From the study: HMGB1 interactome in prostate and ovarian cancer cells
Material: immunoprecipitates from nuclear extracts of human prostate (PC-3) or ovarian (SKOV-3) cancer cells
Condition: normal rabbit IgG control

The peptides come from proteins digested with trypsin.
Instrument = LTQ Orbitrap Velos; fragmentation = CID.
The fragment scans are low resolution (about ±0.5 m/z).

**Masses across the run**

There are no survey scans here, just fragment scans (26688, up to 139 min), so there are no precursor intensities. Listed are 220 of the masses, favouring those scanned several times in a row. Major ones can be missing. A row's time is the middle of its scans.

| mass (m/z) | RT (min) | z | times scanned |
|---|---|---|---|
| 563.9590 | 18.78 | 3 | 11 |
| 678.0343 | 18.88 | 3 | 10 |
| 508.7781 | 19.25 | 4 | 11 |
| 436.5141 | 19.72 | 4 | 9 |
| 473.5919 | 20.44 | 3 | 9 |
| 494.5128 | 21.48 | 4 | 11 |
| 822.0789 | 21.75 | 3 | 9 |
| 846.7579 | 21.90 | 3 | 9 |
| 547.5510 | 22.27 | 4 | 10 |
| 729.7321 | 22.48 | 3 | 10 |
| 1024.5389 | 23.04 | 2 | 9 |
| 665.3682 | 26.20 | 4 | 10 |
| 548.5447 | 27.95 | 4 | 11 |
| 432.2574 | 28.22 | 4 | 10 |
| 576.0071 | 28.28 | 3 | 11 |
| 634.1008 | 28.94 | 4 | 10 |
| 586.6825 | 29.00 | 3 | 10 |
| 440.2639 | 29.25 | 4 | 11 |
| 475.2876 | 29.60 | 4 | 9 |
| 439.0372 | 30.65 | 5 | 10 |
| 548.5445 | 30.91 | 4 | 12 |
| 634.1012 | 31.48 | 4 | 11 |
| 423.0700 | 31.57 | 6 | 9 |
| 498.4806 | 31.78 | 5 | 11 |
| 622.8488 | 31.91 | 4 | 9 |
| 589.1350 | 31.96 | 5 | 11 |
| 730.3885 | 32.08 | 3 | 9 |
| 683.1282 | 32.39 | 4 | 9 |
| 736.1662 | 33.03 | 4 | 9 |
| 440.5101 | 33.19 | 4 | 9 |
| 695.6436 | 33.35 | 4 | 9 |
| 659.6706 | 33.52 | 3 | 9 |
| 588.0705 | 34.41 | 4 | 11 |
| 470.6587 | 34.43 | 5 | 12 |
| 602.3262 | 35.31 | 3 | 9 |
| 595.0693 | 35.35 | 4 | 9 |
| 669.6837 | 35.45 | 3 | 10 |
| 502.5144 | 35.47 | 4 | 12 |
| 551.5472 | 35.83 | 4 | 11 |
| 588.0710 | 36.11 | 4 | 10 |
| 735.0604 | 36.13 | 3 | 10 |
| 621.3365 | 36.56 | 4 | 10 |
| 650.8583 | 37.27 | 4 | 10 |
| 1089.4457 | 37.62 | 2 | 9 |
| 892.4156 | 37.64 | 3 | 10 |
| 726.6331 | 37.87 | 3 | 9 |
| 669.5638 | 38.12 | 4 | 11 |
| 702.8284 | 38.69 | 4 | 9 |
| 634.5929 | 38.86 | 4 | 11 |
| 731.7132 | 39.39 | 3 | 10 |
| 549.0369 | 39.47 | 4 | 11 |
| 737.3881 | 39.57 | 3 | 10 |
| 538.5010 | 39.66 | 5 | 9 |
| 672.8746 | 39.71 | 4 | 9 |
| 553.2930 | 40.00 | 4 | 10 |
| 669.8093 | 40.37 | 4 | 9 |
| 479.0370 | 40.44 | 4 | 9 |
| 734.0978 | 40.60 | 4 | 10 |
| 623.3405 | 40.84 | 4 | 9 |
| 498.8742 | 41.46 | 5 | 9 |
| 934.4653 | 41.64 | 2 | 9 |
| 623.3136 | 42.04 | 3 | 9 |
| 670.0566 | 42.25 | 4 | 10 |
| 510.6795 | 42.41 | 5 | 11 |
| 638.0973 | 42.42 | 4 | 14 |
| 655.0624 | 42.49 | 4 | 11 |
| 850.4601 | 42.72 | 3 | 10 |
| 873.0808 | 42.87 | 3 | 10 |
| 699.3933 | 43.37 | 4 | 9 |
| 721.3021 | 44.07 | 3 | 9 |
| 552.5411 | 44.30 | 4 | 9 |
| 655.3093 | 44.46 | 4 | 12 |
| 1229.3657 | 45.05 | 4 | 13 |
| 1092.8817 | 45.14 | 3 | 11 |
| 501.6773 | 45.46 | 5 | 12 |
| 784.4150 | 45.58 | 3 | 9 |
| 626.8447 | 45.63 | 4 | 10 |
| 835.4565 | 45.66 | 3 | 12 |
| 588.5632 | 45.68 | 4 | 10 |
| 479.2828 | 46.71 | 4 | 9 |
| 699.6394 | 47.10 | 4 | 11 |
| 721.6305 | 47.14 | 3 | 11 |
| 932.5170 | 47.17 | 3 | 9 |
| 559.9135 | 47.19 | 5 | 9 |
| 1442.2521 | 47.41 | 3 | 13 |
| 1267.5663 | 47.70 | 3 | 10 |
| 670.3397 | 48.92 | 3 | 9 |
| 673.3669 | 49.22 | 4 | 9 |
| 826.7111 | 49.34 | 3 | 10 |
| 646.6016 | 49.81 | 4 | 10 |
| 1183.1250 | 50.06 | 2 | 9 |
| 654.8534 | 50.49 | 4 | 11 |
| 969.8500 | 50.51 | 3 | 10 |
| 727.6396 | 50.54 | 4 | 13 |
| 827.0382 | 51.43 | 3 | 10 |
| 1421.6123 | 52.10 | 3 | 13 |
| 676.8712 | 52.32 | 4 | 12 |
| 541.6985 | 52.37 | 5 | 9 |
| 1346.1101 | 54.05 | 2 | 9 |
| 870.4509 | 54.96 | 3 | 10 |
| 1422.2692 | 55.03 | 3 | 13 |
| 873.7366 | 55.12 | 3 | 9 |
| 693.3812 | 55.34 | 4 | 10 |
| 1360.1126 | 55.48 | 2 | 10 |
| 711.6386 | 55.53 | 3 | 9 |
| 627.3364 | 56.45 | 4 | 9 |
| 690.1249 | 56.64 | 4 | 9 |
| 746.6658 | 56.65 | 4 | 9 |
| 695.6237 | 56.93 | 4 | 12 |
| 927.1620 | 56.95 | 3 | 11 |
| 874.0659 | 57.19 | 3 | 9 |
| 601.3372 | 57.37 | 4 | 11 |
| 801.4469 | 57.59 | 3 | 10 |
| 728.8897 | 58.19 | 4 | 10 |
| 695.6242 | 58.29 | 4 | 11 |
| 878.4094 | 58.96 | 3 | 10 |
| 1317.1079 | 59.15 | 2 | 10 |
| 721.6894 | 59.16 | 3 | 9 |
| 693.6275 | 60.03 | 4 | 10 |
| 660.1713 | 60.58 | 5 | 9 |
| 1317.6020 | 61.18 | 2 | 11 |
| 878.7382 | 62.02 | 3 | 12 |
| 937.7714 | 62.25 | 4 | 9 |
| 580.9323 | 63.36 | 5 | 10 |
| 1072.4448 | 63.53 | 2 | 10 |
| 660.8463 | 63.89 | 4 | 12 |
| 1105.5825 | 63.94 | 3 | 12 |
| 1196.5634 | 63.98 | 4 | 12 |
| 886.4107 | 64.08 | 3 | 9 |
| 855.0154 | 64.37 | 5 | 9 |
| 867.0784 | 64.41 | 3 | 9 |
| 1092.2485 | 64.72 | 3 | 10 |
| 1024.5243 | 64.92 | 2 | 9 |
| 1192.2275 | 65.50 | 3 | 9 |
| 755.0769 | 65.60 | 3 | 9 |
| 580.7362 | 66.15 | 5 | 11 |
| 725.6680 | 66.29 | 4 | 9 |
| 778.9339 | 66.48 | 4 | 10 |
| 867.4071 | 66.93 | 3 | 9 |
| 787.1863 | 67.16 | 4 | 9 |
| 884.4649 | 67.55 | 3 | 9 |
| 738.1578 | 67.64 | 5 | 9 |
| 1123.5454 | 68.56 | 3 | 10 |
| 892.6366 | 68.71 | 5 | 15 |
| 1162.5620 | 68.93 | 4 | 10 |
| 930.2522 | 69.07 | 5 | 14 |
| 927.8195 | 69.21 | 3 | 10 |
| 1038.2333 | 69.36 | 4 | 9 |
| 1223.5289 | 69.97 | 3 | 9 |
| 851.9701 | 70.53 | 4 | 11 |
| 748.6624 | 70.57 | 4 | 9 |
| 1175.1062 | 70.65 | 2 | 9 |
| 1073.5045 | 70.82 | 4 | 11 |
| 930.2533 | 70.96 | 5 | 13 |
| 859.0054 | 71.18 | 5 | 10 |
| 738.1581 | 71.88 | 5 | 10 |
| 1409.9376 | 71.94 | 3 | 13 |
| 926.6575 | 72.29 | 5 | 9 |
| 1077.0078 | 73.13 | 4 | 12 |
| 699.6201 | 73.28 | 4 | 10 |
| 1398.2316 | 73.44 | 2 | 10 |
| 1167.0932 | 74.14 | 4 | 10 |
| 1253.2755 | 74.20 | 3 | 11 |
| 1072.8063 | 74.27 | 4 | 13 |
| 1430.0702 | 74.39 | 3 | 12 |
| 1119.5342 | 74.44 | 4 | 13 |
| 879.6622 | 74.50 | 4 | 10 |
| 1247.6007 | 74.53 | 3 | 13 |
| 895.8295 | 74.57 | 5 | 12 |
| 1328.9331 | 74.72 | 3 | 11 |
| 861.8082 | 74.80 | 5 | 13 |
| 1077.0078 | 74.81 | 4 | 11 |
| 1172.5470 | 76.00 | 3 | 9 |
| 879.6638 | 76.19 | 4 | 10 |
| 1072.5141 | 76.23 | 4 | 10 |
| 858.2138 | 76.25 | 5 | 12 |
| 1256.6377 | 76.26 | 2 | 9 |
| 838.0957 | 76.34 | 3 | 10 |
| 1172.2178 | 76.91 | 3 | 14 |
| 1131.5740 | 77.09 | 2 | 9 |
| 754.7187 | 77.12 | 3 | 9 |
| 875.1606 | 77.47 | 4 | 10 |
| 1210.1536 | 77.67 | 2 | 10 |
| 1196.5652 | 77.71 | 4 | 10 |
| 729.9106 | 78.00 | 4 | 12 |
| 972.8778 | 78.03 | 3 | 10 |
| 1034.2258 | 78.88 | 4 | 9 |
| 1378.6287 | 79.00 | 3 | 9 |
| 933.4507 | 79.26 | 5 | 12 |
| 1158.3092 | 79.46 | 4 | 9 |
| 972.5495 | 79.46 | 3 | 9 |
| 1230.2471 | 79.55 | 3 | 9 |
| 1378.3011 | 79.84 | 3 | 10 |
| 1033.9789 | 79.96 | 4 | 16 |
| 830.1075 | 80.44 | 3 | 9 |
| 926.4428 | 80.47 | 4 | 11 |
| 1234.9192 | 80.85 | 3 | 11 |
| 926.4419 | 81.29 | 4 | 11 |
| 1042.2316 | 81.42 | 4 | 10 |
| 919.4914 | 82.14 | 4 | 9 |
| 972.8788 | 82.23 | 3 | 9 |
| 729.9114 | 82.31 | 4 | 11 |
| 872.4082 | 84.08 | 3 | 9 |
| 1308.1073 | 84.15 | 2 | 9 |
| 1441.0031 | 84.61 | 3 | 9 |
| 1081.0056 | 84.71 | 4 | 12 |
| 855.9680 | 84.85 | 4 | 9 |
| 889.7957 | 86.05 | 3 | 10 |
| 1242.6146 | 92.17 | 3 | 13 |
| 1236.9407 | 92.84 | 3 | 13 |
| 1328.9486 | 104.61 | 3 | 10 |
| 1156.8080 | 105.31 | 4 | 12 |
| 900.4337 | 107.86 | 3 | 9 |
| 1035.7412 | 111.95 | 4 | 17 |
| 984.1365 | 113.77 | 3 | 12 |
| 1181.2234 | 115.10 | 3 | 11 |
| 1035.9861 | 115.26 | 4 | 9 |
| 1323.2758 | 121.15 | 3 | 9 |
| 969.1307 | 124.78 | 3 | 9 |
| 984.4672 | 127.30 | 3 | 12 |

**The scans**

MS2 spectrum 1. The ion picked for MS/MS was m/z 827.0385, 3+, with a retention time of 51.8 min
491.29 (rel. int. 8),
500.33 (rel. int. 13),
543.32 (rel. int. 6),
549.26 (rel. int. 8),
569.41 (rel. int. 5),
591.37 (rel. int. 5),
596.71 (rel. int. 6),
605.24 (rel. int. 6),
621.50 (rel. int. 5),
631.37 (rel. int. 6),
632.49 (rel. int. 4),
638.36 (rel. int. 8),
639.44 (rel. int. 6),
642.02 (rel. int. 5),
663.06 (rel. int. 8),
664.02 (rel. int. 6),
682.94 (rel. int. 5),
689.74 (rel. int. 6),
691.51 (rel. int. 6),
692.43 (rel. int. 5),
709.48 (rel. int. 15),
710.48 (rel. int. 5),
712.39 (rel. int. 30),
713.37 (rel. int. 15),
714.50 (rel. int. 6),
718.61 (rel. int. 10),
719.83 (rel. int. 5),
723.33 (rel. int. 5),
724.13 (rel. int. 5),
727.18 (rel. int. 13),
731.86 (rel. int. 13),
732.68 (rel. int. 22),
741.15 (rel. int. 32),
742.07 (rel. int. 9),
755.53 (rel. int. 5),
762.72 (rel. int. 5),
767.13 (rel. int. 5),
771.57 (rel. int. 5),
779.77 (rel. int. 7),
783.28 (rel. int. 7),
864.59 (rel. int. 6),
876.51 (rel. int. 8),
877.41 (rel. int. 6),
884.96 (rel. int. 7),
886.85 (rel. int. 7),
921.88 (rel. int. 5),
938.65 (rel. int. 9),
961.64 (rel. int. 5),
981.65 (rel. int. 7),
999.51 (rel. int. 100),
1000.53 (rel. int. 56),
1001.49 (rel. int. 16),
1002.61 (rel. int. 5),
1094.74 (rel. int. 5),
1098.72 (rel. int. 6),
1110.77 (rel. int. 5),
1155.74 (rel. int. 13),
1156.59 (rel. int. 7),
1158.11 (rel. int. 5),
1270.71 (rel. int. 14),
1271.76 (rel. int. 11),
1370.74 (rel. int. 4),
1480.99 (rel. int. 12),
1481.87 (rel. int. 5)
Proposed peptides:
1. AFKQYANDN[+0.9840]GVDGVWTYDDATK	85%
2. none of these	15%
Protein: Immunoglobulin G-binding protein G (spg, P06654, Streptococcus sp.), a common contaminant
Interpreted peaks: 500.33 (y(8)++), 549.26 (y(5)), 621.50 (b(5)-NH3), 638.36 (b(5)), 663.06 (b(12)++), 709.48 (b(6)), 710.48 (b(6) iso1), 712.39 (y(6)), 713.37 (y(6) iso1), 731.86 (b(14)-H2O++), 741.15 (b(14)++), 771.57 (y(14)++), 938.65 (b(8)), 999.51 (y(8)), 1000.53 (y(8) iso1), 1098.72 (y(9)), 1110.77 (b(10)), 1155.74 (y(10)), 1156.59 (y(10) iso1), 1270.71 (y(11)), 1271.76 (y(11) iso1), 1480.99 (b(14)), 1481.87 (b(14) iso1)

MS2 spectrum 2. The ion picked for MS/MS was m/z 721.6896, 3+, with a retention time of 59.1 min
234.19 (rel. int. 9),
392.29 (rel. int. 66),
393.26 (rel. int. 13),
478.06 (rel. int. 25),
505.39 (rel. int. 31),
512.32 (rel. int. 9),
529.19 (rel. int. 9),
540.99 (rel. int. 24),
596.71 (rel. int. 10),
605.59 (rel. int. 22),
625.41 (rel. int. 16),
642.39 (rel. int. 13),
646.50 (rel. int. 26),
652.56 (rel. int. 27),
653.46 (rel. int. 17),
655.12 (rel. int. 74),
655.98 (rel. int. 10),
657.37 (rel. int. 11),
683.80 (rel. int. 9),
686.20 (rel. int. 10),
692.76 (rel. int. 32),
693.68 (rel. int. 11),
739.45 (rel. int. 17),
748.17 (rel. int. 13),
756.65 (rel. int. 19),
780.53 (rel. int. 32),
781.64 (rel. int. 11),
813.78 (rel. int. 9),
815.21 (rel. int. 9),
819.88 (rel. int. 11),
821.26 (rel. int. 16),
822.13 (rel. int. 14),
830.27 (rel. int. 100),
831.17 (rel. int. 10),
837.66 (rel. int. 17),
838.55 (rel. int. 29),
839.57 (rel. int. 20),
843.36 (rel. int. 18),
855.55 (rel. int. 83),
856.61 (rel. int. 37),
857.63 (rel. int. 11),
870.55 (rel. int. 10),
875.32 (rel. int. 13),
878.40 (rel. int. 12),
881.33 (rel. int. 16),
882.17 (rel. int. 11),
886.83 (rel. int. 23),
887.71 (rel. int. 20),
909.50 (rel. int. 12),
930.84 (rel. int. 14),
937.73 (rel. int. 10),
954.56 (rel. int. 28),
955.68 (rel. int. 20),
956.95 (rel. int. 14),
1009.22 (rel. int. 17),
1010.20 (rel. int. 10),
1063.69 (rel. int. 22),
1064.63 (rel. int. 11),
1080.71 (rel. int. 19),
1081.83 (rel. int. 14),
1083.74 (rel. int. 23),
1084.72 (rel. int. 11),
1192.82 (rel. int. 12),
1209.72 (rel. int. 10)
Proposed peptides:
1. LGEDNINVVEGNEQFISASK	99%
Protein: Serine protease 1 (PRSS1, P00760, Bos taurus), a common contaminant
Interpreted peaks: 234.19 (y(2)), 392.29 (y(4)), 393.26 (y(4) iso1), 505.39 (y(5)), 512.32 (b(5)-NH3 or y(9)++), 540.99 (y(10)++), 605.59 (y(11)++), 625.41 (b(6)-NH3), 642.39 (b(6)), 652.56 (y(6)), 655.12 (y(12)++), 692.76 (b(13)++), 739.45 (b(7)-NH3), 756.65 (b(14)++), 780.53 (y(7)), 781.64 (y(7) iso1), 830.27 (b(15)++), 838.55 (b(8)-NH3), 839.57 (b(8)-NH3 iso1), 855.55 (b(8)), 856.61 (b(8) iso1), 875.32 (y(16)++), 886.83 (b(16)++), 909.50 (y(8)), 954.56 (b(9)), 955.68 (b(9) iso1), 1009.22 (b(19)++), 1080.71 (y(10)), 1081.83 (y(10) iso1), 1083.74 (b(10)), 1084.72 (b(10) iso1), 1209.72 (y(11))

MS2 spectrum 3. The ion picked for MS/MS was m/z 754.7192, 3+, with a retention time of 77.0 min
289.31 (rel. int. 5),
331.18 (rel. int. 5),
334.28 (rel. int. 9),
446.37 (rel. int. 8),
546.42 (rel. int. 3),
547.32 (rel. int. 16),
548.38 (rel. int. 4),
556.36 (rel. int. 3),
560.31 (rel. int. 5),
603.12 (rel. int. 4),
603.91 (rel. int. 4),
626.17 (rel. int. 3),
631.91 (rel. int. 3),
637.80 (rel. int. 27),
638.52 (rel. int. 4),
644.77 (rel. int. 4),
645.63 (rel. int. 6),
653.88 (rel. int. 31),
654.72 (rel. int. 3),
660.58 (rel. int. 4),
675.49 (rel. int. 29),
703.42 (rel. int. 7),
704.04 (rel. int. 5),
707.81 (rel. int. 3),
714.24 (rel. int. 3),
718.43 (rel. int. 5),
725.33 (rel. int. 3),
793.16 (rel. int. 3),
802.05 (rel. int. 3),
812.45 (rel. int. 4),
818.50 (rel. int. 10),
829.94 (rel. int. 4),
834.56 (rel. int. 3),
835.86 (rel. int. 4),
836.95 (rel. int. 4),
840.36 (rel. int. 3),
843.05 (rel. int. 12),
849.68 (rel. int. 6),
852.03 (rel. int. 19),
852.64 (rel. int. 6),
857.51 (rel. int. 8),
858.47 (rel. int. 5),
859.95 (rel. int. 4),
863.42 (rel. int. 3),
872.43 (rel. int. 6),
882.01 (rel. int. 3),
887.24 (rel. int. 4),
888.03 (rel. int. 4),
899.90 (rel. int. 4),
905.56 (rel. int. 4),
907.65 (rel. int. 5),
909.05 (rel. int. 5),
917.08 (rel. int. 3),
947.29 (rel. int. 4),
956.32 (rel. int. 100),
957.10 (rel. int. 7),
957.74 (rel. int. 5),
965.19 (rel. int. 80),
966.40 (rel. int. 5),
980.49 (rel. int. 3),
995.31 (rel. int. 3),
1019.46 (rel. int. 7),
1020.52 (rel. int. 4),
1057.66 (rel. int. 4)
Proposed peptides:
1. GYLPEPVTVTWNSGTLTN[+0.9840]GVR	98%
Interpreted peaks: 334.28 (b(3)), 446.37 (y(4)), 547.32 (y(5)), 548.38 (y(5) iso1), 560.31 (b(5)), 653.88 (y(12)++), 703.42 (y(13)++), 818.50 (y(8)), 843.05 (y(16)-H2O++), 852.03 (y(16)++), 857.51 (b(8)), 905.56 (y(9)), 965.19 (y(18)++), 1019.46 (y(10)), 1020.52 (y(10) iso1), 1057.66 (b(10))

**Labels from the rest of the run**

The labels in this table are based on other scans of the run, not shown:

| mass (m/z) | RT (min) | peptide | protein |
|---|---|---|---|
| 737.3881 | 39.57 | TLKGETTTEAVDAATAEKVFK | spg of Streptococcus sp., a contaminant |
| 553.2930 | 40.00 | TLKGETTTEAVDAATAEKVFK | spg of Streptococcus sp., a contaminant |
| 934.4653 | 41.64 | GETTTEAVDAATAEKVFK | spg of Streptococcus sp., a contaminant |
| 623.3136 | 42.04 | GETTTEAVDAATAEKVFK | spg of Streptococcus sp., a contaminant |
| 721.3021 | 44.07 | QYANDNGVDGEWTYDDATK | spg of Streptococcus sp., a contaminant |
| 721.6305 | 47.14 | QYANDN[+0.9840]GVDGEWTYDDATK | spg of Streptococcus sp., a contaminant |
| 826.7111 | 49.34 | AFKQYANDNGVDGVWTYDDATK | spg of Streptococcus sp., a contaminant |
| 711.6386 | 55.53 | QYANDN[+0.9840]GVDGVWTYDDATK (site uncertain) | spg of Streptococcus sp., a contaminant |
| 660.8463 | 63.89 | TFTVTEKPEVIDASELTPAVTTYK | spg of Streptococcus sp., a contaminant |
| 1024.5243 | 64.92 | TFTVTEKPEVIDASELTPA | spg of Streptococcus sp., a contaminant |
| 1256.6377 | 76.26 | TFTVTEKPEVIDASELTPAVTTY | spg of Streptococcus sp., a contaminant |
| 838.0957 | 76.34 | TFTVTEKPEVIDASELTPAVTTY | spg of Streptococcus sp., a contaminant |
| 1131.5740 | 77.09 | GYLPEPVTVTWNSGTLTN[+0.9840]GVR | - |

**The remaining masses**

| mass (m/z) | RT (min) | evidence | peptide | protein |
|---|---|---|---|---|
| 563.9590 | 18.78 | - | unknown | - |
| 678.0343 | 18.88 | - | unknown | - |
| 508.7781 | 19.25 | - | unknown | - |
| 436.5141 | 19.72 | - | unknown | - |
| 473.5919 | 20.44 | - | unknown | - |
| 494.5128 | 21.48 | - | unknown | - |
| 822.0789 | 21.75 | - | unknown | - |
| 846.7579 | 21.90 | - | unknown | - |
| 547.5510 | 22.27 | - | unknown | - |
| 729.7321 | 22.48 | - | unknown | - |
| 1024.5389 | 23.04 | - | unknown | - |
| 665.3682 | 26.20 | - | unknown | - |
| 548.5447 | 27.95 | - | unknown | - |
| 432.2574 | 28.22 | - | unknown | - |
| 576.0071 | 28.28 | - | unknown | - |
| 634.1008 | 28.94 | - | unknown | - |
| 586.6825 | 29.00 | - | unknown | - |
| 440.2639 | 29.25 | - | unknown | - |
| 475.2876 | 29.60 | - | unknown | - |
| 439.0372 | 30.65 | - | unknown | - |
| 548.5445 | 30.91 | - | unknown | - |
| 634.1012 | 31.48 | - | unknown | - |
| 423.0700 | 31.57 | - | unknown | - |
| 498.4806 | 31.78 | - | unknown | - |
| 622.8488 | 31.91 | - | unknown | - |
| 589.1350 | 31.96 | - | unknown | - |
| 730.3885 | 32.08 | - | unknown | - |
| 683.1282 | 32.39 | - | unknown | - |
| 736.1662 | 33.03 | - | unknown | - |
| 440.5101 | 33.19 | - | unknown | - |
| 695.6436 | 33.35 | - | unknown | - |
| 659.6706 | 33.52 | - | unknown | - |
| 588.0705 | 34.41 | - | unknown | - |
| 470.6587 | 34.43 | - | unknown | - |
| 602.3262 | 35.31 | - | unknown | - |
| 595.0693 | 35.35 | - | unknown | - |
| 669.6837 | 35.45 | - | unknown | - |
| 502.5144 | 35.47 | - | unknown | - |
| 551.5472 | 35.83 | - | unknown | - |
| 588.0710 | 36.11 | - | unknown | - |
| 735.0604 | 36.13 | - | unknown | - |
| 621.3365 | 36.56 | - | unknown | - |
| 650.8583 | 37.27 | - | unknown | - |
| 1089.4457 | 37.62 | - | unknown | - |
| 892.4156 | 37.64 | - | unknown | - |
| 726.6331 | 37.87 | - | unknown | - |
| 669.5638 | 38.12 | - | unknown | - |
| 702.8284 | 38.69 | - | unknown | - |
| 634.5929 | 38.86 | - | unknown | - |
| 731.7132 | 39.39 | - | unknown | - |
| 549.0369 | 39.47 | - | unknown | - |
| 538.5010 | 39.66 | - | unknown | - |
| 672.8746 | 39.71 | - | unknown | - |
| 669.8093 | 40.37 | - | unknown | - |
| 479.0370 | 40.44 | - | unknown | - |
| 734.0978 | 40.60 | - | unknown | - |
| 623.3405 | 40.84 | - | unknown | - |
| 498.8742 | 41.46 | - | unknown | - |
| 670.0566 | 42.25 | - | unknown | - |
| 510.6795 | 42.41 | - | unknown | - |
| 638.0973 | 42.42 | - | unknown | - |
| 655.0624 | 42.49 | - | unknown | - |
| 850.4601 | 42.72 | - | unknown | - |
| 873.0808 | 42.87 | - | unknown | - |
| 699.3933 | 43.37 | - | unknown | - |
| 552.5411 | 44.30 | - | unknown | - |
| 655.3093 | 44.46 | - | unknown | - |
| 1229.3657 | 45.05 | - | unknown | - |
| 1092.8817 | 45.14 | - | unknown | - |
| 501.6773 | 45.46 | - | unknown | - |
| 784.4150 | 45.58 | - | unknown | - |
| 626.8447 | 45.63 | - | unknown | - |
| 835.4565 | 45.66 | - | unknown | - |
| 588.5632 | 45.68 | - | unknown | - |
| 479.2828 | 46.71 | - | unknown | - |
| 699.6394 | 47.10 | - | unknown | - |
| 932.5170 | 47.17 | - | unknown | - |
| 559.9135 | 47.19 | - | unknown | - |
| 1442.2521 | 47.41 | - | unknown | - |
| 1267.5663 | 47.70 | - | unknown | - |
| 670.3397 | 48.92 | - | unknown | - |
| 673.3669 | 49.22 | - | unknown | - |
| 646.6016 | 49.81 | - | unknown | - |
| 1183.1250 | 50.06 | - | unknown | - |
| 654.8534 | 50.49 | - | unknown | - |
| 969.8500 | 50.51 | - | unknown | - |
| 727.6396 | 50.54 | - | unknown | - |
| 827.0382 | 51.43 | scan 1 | AFKQYANDN[+0.9840]GVDGVWTYDDATK | spg of Streptococcus sp., a contaminant |
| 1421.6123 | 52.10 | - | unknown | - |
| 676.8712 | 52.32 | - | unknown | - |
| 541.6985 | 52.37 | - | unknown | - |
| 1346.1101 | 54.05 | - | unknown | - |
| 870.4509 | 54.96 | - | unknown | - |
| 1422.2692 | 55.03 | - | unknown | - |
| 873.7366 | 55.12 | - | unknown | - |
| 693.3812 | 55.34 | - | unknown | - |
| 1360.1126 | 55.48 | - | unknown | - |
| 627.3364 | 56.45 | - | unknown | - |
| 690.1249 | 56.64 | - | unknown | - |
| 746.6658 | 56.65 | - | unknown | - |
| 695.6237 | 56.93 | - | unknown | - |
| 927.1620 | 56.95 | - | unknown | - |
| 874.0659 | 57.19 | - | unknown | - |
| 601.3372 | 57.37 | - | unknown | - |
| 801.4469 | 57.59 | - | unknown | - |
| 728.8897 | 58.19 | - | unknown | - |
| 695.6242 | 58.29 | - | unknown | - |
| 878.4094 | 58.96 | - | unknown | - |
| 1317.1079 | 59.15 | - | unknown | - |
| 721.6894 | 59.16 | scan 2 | LGEDNINVVEGNEQFISASK | PRSS1 of Bos taurus, a contaminant |
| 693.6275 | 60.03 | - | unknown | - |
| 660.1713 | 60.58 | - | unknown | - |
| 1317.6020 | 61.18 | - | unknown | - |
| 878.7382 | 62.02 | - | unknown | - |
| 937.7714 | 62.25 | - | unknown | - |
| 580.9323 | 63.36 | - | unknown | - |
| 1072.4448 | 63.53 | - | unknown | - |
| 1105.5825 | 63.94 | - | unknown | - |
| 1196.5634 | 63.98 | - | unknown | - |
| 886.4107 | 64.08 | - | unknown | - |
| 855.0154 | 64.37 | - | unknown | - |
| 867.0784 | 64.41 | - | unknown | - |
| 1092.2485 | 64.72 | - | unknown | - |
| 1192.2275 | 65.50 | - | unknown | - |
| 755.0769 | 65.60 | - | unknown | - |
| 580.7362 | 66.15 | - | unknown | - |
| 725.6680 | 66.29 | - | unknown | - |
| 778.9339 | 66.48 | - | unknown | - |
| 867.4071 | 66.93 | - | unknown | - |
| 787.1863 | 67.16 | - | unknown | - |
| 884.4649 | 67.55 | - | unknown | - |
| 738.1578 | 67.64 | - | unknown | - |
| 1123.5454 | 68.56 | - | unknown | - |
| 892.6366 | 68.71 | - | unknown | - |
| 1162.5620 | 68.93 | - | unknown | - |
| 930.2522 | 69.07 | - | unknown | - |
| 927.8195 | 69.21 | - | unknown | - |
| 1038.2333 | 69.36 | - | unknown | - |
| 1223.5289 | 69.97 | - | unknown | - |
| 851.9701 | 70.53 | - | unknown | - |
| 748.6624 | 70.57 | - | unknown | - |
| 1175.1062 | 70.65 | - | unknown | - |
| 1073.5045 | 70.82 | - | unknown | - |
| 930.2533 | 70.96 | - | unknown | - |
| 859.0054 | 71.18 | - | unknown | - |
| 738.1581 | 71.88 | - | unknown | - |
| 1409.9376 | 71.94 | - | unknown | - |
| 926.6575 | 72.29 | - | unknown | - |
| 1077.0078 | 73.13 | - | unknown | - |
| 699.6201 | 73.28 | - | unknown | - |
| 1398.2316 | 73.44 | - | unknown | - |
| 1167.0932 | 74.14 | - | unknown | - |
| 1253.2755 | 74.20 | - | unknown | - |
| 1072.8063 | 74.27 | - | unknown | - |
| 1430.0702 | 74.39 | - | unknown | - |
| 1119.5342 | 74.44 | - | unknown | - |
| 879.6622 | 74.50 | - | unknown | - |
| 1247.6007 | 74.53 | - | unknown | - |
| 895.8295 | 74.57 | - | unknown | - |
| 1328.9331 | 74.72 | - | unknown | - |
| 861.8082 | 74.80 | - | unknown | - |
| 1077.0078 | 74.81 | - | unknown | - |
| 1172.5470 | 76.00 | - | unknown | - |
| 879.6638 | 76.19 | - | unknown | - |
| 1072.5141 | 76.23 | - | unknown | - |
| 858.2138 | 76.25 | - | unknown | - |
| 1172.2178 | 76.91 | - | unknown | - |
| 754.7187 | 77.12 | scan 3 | GYLPEPVTVTWNSGTLTN[+0.9840]GVR | - |
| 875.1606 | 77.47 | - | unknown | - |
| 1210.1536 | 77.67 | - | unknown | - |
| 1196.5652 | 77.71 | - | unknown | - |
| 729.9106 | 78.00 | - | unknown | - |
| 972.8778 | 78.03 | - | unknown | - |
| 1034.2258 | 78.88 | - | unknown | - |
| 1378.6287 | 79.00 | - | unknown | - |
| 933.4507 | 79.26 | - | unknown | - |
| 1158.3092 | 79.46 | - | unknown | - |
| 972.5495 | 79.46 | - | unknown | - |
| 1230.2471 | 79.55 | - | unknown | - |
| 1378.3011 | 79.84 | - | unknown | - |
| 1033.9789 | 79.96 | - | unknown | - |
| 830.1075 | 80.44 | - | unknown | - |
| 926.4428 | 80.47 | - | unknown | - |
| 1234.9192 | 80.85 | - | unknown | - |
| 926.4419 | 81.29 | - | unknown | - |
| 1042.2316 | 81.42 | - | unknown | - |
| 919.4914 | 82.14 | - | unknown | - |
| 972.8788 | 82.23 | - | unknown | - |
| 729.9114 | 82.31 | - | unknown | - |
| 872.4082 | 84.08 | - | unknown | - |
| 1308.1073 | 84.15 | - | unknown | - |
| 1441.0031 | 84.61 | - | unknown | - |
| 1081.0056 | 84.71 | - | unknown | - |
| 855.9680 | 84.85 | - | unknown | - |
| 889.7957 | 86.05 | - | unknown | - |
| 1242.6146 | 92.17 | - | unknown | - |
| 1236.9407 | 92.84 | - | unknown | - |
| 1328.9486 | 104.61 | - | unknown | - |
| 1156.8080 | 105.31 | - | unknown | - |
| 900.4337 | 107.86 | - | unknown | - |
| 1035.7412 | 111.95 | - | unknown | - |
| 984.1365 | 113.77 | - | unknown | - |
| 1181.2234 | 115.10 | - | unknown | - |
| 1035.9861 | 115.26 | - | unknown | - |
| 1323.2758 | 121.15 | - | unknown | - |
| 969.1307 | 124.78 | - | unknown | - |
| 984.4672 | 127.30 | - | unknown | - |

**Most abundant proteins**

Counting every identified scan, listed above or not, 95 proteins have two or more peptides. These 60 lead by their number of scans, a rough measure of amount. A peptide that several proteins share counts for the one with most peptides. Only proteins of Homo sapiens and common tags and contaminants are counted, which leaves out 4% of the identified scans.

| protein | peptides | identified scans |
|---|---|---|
| Immunoglobulin G-binding protein G (spg, P06654, Streptococcus sp.), a common contaminant | 40 | 840 |
| Plectin (PLEC, Q15149) | 112 | 244 |
| Vimentin (VIM, P08670) | 43 | 195 |
| Serine protease 1 (PRSS1, P00760, Bos taurus), a common contaminant | 6 | 121 |
| Keratin, type II cytoskeletal 1 (KRT1, P04264), a common contaminant | 28 | 112 |
| Keratin, type I cytoskeletal 9 (KRT9, P35527), a common contaminant | 17 | 66 |
| Keratin, type I cytoskeletal 10 (KRT10, P13645), a common contaminant | 24 | 64 |
| Histone H4 (H4C1, P62805) | 11 | 59 |
| Histone H1.3 (H1-3, P16402) | 10 | 49 |
| Histone H2A type 1-B/E (H2AC4, P04908) (or a close relative) | 7 | 38 |
| Nucleolin (NCL, P19338) | 13 | 37 |
| Alpha-S1-casein (CSN1S1, P02662, Bos taurus), a common contaminant | 9 | 36 |
| Large ribosomal subunit protein eL13 (RPL13, P26373) | 9 | 33 |
| E3 ubiquitin-protein ligase TRIM21 (TRIM21, P19474) | 10 | 29 |
| Histone H2B type 1-D (H2BC5, P58876) (or a close relative) | 6 | 28 |
| Keratin, type II cytoskeletal 2 epidermal (KRT2, P35908), a common contaminant | 10 | 27 |
| Large ribosomal subunit protein eL6 (RPL6, Q02878) | 8 | 25 |
| Small ribosomal subunit protein eS6 (RPS6, P62753) | 6 | 24 |
| Large ribosomal subunit protein uL4 (RPL4, P36578) | 10 | 23 |
| Small ribosomal subunit protein uS9 (RPS16, P62249) | 9 | 22 |
| Keratin, type II cytoskeletal 7 (KRT7, P08729) | 10 | 20 |
| Actin, cytoplasmic 2 (ACTG1, P63261) (or a close relative) | 7 | 20 |
| Small ribosomal subunit protein uS3 (RPS3, P23396) | 8 | 19 |
| Small ribosomal subunit protein uS13 (RPS18, P62269) | 7 | 18 |
| Large ribosomal subunit protein eL18 (RPL18, Q07020) | 6 | 18 |
| Beta-casein (CSN2, P02666, Bos taurus), a common contaminant | 4 | 17 |
| Large ribosomal subunit protein uL3 (RPL3, P39023) | 7 | 16 |
| Large ribosomal subunit protein uL1 (RPL10A, P62906) | 5 | 16 |
| Nucleophosmin (NPM1, P06748) | 5 | 16 |
| Small ribosomal subunit protein uS15 (RPS13, P62277) | 7 | 15 |
| Large ribosomal subunit protein eL8 (RPL7A, P62424) | 7 | 15 |
| Small ribosomal subunit protein eS8 (RPS8, P62241) | 5 | 15 |
| Histone H1.4 (H1-4, P10412) | 2 | 15 |
| Large ribosomal subunit protein uL13 (RPL13A, P40429) | 7 | 14 |
| Large ribosomal subunit protein uL30 (RPL7, P18124) | 7 | 14 |
| Small ribosomal subunit protein eS1 (RPS3A, P61247) | 6 | 14 |
| Beta-lactoglobulin (LGB, P02754, Bos taurus), a common contaminant | 6 | 14 |
| Large ribosomal subunit protein uL29 (RPL35, P42766) | 4 | 13 |
| Large ribosomal subunit protein uL15 (RPL27A, P46776) | 4 | 13 |
| Small ribosomal subunit protein uS17 (RPS11, P62280) | 4 | 13 |
| Histone H1.2 (H1-2, P16403) | 3 | 13 |
| Putative ribosomal protein eL39-like 5 (RPL39P5, Q59GN2) (or a close relative) | 2 | 13 |
| Large ribosomal subunit protein uL16 (RPL10, P27635) | 4 | 12 |
| Small ribosomal subunit protein uS5 (RPS2, P15880) | 4 | 12 |
| Histone H2A type 1-D (H2AC7, P20671) (or a close relative) | 2 | 12 |
| Keratin, type I cytoskeletal 18 (KRT18, P05783) | 6 | 11 |
| Nestin (NES, P48681) | 6 | 11 |
| Large ribosomal subunit protein eL24 (RPL24, P83731) | 5 | 11 |
| Small ribosomal subunit protein uS11 (RPS14, P62263) | 3 | 11 |
| Large ribosomal subunit protein eL21 (RPL21, P46778) | 3 | 11 |
| Heterogeneous nuclear ribonucleoprotein M (HNRNPM, P52272) | 7 | 10 |
| Small ribosomal subunit protein eS10 (RPS10, P46783) | 4 | 10 |
| Large ribosomal subunit protein uL14 (RPL23, P62829) | 4 | 10 |
| Keratin, type II cytoskeletal 5 (KRT5, P13647), a common contaminant | 5 | 9 |
| Large ribosomal subunit protein eL15 (RPL15, P61313) | 5 | 9 |
| Histone H1.0 (H1-0, P07305) | 4 | 9 |
| Large ribosomal subunit protein uL22 (RPL17, P18621) | 4 | 9 |
| Large ribosomal subunit protein eL19 (RPL19, P84098) | 4 | 9 |
| Small ribosomal subunit protein uS4 (RPS9, P46781) | 6 | 8 |
| Large ribosomal subunit protein uL5 (RPL11, P62913) | 4 | 8 |